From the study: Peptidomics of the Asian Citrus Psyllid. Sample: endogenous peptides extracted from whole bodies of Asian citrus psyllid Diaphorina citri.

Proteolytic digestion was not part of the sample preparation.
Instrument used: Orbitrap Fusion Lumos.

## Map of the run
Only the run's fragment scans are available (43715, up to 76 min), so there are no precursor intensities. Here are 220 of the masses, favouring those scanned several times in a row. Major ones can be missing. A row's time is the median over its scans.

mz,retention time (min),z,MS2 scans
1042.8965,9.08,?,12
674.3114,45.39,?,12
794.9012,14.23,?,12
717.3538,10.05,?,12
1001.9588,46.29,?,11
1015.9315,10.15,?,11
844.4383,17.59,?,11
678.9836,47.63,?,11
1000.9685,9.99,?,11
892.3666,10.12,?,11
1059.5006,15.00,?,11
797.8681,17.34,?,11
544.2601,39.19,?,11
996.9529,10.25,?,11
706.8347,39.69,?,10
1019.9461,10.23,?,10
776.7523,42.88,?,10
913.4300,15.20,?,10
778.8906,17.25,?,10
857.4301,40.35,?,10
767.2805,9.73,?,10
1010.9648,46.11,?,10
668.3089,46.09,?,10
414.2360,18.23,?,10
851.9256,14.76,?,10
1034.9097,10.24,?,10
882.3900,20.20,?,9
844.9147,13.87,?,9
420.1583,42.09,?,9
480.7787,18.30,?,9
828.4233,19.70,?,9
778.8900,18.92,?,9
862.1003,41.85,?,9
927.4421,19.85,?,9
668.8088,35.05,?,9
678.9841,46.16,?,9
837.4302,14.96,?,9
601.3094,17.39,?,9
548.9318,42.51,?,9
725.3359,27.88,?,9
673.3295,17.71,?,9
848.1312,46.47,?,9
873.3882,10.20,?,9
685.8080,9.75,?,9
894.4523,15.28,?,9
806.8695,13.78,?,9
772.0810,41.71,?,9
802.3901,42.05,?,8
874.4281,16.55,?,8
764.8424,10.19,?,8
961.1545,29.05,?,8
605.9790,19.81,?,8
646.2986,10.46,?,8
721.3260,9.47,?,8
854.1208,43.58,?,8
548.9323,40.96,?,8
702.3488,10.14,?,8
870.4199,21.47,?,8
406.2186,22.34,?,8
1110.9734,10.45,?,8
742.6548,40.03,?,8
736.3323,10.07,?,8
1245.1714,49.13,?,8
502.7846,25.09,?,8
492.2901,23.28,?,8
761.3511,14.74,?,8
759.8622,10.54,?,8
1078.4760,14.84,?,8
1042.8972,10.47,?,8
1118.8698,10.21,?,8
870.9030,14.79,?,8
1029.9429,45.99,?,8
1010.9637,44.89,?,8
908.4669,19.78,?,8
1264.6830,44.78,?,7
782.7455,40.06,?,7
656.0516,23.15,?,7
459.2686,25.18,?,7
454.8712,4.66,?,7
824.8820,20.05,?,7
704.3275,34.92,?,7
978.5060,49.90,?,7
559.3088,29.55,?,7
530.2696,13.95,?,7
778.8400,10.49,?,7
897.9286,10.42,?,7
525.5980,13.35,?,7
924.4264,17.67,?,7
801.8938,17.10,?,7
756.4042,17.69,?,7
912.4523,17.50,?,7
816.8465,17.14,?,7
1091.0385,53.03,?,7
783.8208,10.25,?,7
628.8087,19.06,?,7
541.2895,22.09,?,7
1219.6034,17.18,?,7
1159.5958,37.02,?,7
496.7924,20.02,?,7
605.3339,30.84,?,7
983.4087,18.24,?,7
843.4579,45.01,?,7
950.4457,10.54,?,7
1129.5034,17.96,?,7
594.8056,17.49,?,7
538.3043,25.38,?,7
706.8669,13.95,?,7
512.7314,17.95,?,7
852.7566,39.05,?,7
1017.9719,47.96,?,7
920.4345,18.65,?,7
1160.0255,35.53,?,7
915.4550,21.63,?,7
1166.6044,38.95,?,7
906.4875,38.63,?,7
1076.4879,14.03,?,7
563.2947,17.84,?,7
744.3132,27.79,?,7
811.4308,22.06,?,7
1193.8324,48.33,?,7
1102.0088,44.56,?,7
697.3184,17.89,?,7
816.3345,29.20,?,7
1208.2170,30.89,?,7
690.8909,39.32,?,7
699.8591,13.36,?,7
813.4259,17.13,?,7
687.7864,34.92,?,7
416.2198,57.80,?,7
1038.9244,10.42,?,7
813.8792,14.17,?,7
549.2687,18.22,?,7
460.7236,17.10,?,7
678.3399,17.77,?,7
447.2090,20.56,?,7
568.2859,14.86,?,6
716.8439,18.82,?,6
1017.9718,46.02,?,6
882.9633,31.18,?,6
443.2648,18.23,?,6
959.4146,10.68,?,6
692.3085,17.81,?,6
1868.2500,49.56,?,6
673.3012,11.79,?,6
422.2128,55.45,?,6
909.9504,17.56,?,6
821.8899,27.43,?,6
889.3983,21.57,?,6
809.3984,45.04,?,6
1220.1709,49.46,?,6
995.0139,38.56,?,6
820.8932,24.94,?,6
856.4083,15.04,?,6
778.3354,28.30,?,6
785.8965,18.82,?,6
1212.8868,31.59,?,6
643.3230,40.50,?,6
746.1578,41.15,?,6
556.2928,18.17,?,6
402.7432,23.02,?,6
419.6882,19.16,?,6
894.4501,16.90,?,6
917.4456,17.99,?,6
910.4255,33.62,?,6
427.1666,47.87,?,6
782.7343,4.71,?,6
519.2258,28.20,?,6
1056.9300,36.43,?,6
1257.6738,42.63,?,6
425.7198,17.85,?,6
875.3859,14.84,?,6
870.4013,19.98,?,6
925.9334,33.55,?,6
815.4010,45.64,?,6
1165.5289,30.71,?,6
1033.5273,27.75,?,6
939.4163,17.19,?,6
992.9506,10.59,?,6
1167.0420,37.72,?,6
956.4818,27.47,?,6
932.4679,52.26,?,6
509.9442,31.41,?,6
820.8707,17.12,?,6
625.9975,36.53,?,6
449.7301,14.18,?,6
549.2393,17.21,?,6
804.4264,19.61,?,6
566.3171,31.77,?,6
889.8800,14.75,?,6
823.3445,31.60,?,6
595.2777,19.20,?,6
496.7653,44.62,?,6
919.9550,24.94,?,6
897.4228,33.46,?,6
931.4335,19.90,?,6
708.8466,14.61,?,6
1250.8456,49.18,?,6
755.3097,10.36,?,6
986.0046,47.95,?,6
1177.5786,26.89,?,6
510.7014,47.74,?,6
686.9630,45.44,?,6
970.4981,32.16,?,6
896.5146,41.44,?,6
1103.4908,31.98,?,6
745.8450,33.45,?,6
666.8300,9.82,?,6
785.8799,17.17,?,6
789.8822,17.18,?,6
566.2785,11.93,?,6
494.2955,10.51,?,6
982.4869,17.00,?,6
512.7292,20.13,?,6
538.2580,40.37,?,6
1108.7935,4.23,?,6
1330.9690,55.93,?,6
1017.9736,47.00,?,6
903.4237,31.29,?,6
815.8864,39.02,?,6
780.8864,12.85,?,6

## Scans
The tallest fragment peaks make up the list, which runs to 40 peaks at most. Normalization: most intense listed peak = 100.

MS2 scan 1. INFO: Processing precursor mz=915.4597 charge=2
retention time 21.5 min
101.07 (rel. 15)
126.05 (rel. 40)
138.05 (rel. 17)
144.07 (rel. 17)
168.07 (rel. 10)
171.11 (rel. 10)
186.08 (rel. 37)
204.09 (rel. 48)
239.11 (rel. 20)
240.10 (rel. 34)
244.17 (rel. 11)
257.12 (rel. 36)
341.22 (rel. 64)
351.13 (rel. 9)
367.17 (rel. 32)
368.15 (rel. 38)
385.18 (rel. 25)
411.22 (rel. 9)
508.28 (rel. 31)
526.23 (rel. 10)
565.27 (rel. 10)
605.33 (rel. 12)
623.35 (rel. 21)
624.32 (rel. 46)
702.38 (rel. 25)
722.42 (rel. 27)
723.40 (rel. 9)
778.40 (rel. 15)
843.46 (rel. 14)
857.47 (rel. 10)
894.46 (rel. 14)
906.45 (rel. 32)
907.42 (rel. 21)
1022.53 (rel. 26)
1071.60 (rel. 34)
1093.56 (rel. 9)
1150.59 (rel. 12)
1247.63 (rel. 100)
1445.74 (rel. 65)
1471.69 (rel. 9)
Call: QQQPTPGAGAGDVGPQPPK
Estimated confidence: 0.99
Alternatives: n/a
Peak labels:
ion	m/z
a1	101.07
b2-H2O	239.11
b2-NH3	240.10
y2	244.17
b2	257.12
y3	341.22
b3-H2O	367.17
b3-NH3	368.15
b3	385.18
b5-H2O	565.27
y6	623.35
y14++	624.32
y7	722.42
y17-H2O++	778.40
y9	894.46
p-H2O++	906.45
y11	1022.53
y12	1093.56
y13	1150.59
y14	1247.63
y16	1445.74
b16-H2O	1471.69

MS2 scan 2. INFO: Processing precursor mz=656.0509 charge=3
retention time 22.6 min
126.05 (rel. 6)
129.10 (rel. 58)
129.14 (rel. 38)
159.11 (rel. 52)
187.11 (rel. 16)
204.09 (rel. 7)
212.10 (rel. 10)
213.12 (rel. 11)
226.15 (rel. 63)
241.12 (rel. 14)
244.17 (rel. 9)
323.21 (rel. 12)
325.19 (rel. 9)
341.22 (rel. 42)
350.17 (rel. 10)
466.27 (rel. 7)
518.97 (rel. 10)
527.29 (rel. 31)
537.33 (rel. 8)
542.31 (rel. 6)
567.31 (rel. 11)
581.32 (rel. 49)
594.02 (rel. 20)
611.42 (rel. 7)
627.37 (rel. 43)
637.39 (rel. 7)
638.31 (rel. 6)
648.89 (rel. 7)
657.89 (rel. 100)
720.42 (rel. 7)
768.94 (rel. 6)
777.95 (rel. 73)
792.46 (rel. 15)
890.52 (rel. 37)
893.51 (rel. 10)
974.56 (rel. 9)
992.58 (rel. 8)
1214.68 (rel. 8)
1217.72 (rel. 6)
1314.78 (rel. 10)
Call: VTPKPEPPKVTPKPEPPK
Estimated confidence: 0.90
Alternatives: n/a
Peak labels:
ion	m/z
y1-H2O	129.10
y2-H2O	226.15
y2	244.17
y3-H2O	323.21
y3	341.22
y5	567.31
y12-H2O++	648.89
y12++	657.89
y7	792.46
y8	893.51
b9	974.56
y9	992.58
y11	1217.72
y12	1314.78

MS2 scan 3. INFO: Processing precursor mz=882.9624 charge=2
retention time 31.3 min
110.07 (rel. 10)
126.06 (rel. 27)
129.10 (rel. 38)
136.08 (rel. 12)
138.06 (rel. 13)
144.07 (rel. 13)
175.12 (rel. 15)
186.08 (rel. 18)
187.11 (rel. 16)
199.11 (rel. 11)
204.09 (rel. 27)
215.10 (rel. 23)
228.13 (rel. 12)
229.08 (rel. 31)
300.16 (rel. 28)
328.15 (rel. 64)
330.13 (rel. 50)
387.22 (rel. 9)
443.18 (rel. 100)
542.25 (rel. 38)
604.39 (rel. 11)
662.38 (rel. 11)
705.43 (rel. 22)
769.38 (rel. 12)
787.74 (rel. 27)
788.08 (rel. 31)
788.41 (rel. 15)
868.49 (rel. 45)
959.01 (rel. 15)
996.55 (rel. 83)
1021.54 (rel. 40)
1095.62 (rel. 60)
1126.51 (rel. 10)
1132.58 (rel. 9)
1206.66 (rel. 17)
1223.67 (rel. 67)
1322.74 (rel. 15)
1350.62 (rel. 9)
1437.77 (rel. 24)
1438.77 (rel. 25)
Call: (+42.01)-ADVDVQVQYTTTKVR
Estimated confidence: 0.99
Alternatives: n/a
Peak labels:
ion	m/z
imm. Y	136.08
y1	175.12
internal-DV-CO	187.11
internal-DV	215.10
internal-VQ	228.13
b2	229.08
a3	300.16
b3	328.15
internal-DVD	330.13
b4	443.18
b5	542.25
y6	705.43
b7	769.38
y7	868.49
y8	996.55
y9	1095.62
y10-NH3	1206.66
y10	1223.67
y11	1322.74
y12	1437.77
y12 13C	1438.77

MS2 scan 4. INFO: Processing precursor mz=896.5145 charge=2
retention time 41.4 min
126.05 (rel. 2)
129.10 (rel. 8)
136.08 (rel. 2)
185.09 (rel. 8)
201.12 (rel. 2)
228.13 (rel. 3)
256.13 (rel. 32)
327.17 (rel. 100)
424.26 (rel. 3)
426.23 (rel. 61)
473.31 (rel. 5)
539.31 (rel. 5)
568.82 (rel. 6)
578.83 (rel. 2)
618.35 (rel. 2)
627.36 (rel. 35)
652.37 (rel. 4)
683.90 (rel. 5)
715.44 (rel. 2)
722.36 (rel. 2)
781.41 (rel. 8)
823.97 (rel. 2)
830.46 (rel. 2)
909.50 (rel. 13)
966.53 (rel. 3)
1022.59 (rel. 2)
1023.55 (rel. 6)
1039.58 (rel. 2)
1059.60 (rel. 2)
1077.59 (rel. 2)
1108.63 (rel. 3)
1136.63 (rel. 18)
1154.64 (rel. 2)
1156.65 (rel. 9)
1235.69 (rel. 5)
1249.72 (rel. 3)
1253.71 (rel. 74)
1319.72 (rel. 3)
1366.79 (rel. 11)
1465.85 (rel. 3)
Call: (+42.01)-AAAAVLPPTKDIEKGGLV
Estimated confidence: 0.99
Alternatives: n/a
Peak labels:
ion	m/z
b2	185.09
a3	228.13
b3	256.13
b4	327.17
internal-PPTK	424.26
b5	426.23
y5	473.31
y11++	578.83
b7-H2O	618.35
y12++	627.36
internal-PPTKDI	652.37
y13++	683.90
y7	715.44
y8	830.46
y10	1059.60
b11	1077.59
y11	1156.65
y12-H2O	1235.69
y12	1253.71
b13	1319.72
y13	1366.79
y14	1465.85

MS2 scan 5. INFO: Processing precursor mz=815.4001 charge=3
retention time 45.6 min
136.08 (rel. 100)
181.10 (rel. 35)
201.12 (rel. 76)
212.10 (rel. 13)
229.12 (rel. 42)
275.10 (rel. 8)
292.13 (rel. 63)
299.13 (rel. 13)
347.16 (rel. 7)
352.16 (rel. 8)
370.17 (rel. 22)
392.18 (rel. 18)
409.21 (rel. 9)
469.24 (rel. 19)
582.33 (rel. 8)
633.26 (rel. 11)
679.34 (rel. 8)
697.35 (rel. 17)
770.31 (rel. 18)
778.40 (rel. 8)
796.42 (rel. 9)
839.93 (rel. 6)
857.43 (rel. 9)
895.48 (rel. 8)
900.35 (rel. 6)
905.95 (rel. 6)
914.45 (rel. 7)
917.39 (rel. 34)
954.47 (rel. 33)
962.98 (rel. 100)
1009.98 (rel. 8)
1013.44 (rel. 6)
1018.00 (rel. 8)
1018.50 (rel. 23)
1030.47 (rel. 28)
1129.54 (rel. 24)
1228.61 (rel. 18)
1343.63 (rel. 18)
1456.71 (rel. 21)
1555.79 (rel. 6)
Call: DIYQPNSAVLDVVIFHRDDNN
Estimated confidence: 0.99
Alternatives: n/a
Peak labels:
ion	m/z
imm. Y	136.08
a2	201.12
internal-PN	212.10
b2	229.12
internal-YQ	292.13
internal-PNS	299.13
internal-PNSA	370.17
b3	392.18
internal-PNSAV	469.24
internal-PNSAVL	582.33
y5	633.26
y6	770.31
y13++	778.40
y15++	857.43
y7-NH3	900.35
y16++	914.45
y7	917.39
y17-NH3++	954.47
y17++	962.98
y8-NH3	1013.44
y18-H2O++	1018.00
y18-NH3++	1018.50
y8	1030.47
y9	1129.54
y10	1228.61
y11	1343.63
y12	1456.71
y13	1555.79

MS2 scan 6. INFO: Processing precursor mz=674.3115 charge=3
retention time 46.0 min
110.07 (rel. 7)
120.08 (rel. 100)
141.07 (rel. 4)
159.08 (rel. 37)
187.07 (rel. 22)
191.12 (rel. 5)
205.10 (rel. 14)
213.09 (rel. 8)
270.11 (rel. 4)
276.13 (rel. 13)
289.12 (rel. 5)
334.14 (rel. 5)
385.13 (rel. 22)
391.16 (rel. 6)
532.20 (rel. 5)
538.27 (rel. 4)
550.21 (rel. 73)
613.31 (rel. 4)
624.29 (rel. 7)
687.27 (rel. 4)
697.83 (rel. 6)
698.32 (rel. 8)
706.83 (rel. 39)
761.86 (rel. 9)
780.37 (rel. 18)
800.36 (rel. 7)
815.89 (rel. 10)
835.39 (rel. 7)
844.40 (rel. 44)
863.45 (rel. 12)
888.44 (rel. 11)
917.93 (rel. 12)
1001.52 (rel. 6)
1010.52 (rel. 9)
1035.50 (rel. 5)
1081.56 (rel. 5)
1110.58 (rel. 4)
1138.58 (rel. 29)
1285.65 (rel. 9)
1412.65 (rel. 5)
Call: DAFGAFPPRFDLHPDGDF
Estimated confidence: 0.90
Alternatives: n/a
Peak labels:
ion	m/z
imm. H	110.07
imm. F	120.08
a2	159.08
b2	187.07
internal-FG	205.10
internal-PD	213.09
internal-PDG	270.11
internal-AFG	276.13
b3	334.14
internal-PDGD	385.13
b4	391.16
y5-H2O	532.20
y5	550.21
internal-PPRFD	613.31
y6	687.27
y12-H2O++	697.83
y12-NH3++	698.32
y12++	706.83
y13++	780.37
y7	800.36
y14++	815.89
y15-H2O++	835.39
y15++	844.40
y16++	917.93
y12	1412.65

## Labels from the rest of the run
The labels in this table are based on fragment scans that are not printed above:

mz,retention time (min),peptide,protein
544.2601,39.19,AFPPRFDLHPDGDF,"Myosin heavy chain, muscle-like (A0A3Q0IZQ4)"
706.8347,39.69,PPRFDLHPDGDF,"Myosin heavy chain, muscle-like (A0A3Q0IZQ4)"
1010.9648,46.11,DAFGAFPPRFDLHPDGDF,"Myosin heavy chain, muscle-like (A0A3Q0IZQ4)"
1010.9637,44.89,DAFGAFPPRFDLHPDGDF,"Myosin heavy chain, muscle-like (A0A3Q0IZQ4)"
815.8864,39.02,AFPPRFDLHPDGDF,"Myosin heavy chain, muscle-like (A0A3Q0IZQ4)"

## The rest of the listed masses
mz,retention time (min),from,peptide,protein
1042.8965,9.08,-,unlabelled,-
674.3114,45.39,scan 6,DAFGAFPPRFDLHPDGDF,"Myosin heavy chain, muscle-like (A0A3Q0IZQ4)"
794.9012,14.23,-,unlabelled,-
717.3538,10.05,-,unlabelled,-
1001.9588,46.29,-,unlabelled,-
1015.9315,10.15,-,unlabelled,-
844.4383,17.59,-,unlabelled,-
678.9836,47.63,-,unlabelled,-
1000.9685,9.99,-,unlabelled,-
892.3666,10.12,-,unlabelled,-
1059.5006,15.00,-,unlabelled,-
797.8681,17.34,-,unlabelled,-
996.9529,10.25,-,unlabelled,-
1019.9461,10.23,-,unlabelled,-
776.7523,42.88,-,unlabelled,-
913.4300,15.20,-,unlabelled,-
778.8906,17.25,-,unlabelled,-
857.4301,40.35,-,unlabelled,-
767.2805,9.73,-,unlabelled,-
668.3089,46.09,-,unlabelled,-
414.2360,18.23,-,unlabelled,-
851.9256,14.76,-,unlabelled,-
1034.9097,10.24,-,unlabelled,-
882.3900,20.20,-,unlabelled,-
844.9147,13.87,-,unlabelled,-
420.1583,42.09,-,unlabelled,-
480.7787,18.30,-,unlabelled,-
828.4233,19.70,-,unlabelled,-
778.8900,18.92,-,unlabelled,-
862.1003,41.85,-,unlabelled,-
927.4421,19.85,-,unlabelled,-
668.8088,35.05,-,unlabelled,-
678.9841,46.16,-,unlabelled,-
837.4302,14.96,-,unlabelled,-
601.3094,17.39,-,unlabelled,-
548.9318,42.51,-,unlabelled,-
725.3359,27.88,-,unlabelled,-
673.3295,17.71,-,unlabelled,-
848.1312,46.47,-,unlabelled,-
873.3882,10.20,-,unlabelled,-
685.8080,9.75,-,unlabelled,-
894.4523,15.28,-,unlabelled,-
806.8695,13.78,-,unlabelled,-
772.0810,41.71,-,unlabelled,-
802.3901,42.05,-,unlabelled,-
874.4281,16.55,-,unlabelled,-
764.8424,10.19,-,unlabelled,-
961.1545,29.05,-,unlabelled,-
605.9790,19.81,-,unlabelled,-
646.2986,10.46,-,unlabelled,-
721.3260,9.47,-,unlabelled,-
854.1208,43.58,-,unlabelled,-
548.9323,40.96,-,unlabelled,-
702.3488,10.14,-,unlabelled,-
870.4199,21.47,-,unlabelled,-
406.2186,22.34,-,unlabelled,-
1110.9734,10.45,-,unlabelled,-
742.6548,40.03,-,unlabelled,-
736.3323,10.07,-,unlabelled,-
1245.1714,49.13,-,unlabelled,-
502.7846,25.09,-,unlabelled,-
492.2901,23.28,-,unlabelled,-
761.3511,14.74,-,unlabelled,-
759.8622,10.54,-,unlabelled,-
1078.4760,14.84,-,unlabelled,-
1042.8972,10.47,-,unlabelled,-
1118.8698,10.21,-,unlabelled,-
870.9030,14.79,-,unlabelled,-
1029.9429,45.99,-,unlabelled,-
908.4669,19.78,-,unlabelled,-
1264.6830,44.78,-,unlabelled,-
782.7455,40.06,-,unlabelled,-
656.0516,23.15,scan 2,VTPKPEPPKVTPKPEPPK,ER degradation-enhancing alpha-mannosidase-like protein 1 (A0A3Q0IWM0)
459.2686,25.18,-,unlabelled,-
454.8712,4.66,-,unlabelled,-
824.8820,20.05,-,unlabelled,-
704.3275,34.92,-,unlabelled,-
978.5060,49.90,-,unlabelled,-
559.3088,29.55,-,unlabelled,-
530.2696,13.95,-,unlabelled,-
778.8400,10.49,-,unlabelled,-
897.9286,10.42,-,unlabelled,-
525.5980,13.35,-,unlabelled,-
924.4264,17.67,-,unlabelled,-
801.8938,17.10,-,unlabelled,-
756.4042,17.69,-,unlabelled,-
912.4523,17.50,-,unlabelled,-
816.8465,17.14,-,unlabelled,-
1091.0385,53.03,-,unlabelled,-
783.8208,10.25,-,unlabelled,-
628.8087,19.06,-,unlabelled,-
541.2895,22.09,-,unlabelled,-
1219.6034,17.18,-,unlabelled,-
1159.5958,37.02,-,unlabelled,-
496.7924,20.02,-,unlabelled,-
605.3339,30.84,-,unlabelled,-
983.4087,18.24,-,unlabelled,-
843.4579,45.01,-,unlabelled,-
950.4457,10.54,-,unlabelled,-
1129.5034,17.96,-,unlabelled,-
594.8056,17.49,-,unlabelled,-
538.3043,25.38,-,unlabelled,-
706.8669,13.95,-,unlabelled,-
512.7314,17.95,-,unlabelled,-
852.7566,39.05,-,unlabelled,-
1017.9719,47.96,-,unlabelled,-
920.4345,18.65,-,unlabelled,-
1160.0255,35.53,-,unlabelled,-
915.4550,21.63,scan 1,QQQPTPGAGAGDVGPQPPK,"Glutenin, high molecular weight subunit PW212 (A0A1S4ELP8)"
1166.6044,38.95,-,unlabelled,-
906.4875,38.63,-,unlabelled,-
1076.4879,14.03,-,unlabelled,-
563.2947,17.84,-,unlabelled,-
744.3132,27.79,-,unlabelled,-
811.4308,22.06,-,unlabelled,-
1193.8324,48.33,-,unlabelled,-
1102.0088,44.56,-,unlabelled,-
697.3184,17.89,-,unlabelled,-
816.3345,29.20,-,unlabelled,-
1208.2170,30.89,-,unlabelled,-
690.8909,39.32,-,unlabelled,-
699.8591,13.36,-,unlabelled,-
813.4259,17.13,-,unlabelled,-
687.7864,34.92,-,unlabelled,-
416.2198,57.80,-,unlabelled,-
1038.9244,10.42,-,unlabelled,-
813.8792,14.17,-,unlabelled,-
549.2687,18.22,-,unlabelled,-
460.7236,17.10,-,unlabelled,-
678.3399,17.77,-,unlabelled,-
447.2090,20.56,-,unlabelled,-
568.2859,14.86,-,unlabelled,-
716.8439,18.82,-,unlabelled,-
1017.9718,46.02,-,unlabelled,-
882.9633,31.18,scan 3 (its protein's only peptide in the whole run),(+42.01)-ADVDVQVQYTTTKVR,Four and a half LIM domains protein 2 isoform X1 (A0A1S3DUC8) (rests on one peptide)
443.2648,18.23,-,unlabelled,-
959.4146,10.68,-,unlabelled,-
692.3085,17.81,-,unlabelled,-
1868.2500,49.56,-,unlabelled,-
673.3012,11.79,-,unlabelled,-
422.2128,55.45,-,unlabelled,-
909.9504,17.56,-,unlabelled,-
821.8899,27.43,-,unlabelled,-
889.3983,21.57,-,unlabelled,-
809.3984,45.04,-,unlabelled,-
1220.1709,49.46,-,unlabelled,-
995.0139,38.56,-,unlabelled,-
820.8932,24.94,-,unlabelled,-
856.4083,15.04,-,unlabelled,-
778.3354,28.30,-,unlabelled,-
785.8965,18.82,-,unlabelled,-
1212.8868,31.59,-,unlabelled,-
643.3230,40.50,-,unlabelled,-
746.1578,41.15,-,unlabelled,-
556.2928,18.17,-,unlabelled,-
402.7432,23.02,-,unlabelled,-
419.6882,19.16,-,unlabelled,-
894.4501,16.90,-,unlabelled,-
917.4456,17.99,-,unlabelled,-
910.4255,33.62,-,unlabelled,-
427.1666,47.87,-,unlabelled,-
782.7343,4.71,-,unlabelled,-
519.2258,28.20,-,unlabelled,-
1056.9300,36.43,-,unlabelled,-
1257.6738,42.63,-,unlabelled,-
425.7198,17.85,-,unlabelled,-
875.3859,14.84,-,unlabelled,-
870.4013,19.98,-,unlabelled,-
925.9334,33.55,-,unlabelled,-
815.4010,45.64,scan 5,DIYQPNSAVLDVVIFHRDDNN,Allergen Cr-PI (A0A1S4EI64)
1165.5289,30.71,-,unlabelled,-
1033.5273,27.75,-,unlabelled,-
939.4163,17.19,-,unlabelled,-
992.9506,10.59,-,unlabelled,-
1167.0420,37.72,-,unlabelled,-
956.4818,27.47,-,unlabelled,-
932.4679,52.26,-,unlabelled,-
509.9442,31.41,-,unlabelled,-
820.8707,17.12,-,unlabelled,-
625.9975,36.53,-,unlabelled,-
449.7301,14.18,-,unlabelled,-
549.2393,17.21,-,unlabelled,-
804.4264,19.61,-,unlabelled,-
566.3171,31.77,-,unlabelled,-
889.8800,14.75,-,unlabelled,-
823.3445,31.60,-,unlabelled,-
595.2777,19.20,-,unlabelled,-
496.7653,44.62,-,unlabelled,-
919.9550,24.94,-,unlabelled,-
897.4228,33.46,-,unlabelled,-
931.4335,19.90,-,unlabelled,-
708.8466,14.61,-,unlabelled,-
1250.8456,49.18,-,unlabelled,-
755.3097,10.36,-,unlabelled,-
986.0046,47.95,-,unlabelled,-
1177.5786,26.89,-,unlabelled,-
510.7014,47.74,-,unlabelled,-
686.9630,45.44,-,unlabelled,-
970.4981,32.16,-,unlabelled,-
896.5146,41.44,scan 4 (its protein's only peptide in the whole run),(+42.01)-AAAAVLPPTKDIEKGGLV,Small ribosomal subunit protein uS10 (Q0PXW2) (rests on one peptide)
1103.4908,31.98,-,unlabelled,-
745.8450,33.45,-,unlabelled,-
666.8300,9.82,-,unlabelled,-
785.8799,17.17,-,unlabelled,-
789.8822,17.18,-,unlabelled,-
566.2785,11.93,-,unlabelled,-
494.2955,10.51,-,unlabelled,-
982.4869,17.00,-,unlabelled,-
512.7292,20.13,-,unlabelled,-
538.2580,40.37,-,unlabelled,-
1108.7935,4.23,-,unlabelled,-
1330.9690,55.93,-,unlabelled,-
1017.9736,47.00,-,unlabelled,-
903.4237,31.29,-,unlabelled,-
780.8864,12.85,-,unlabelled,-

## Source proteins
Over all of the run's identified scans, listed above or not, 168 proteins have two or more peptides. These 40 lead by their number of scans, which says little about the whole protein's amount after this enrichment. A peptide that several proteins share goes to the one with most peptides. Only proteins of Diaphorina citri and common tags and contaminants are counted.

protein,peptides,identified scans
"Myosin heavy chain, muscle-like (LOC103512418, A0A3Q0IZQ4)",6,104
"Allergen Cr-PI (LOC103514781, A0A1S4EI64)",29,83
"Predicted GPI-anchored protein 58 (LOC103521595, A0A1S4EQ87)",21,40
"ER degradation-enhancing alpha-mannosidase-like protein 1 (LOC103510601, A0A3Q0IWM0)",8,32
Neuropeptide PDF (A0A2U9PFS5),18,30
"Death-associated protein 1 (LOC103518836, A0A1S3DJB6)",12,27
"Titin homolog (LOC103514197, A0A3Q0J3N5)",11,20
"thioredoxin-dependent peroxiredoxin (LOC103507521, A0A1S4E9G9)",8,18
"Alpha-endosulfine (LOC103520391, A0A1S3DKE3)",9,17
"Programmed cell death 6-interacting protein (LOC103509123, A0A3Q0IXC5)",8,17
"Uncharacterized protein LOC103508462 isoform X1 (LOC103508462, A0A3Q0IWU5)",10,16
"Cuticle protein 7-like (LOC103519424, A0A1S3DIR9)",7,16
Cathepsin L-like protein (A0A6G7S618),10,15
"PDZ and LIM domain protein 3 isoform X1 (LOC103517780, A0A1S3DG36)",5,15
Putative mitochondrial NADH dehydrogenase (Ubiquinone) 1 alpha subcomplex (Q0PXZ1),4,15
"Proteoglycan 4-like (LOC103524980, A0A3Q0INY9)",9,14
"Uncharacterized protein LOC103507921 isoform X2 (LOC103507921, A0A3Q0IVQ9)",7,14
"Myosin heavy chain, muscle-like isoform X2 (LOC103524328, A0A3Q0JLG5)",6,14
"Uncharacterized protein LOC108253501 (LOC108253501, A0A1S4ELN8)",6,14
"PDZ and LIM domain protein Zasp-like isoform X1 (LOC103515160, A0A3Q0J5P4)",7,13
"Uncharacterized protein LOC113469268 (LOC113469268, A0A3Q0J7F0)",6,13
"Uncharacterized protein LOC113472191 isoform X1 (LOC113472191, A0A3Q0JGY9)",6,13
"Citrate synthase (LOC103505689, A0A1S3CUV0)",5,13
"ATP synthase-coupling factor 6, mitochondrial (LOC103507338, A0A1S3CXW6)",4,13
"Uncharacterized protein LOC113468189 (LOC113468189, A0A3Q0IWZ0)",7,12
"Allatostatins (LOC103513243, A0A2U9PG55)",6,12
"Dihydrolipoamide acetyltransferase component of pyruvate dehydrogenase complex (LOC103512808, A0A3Q0J0I9)",8,11
"Calponin (LOC103513027, A0A1S3D7F8)",8,11
"Uncharacterized protein LOC108253232 (LOC108253232, A0A3Q0JB07)",7,11
"Protein LSM14 homolog A (LOC103514700, A0A1S3DAQ1)",6,10
Neuropeptide CAP2b (A0A2U9PFP8),6,10
"Phosphatidylinositol-binding clathrin assembly protein LAP (LOC103516095, A0A1S3DCN5)",5,9
"Alpha-crystallin B chain (LOC103518597, A0A1S4EMS5)",4,9
"Aconitate hydratase, mitochondrial (LOC103510188, A0A3Q0IZI1)",5,8
"dihydropyrimidinase (LOC103509550, A0A1S3D1S6)",2,8
"Glucose-6-phosphate isomerase (LOC103514039, A0A1S3DAU5)",2,8
"Proteasome subunit alpha type (LOC103512304, A0A3Q0IZJ2)",2,8
40S ribosomal protein S3 (Q0PWV7),2,8
"Acyl-CoA-binding protein homolog 1 isoform X1 (LOC108253865, A0A1S4EPH8)",2,8
Small ribosomal subunit protein uS2 (Q0PXX8),5,7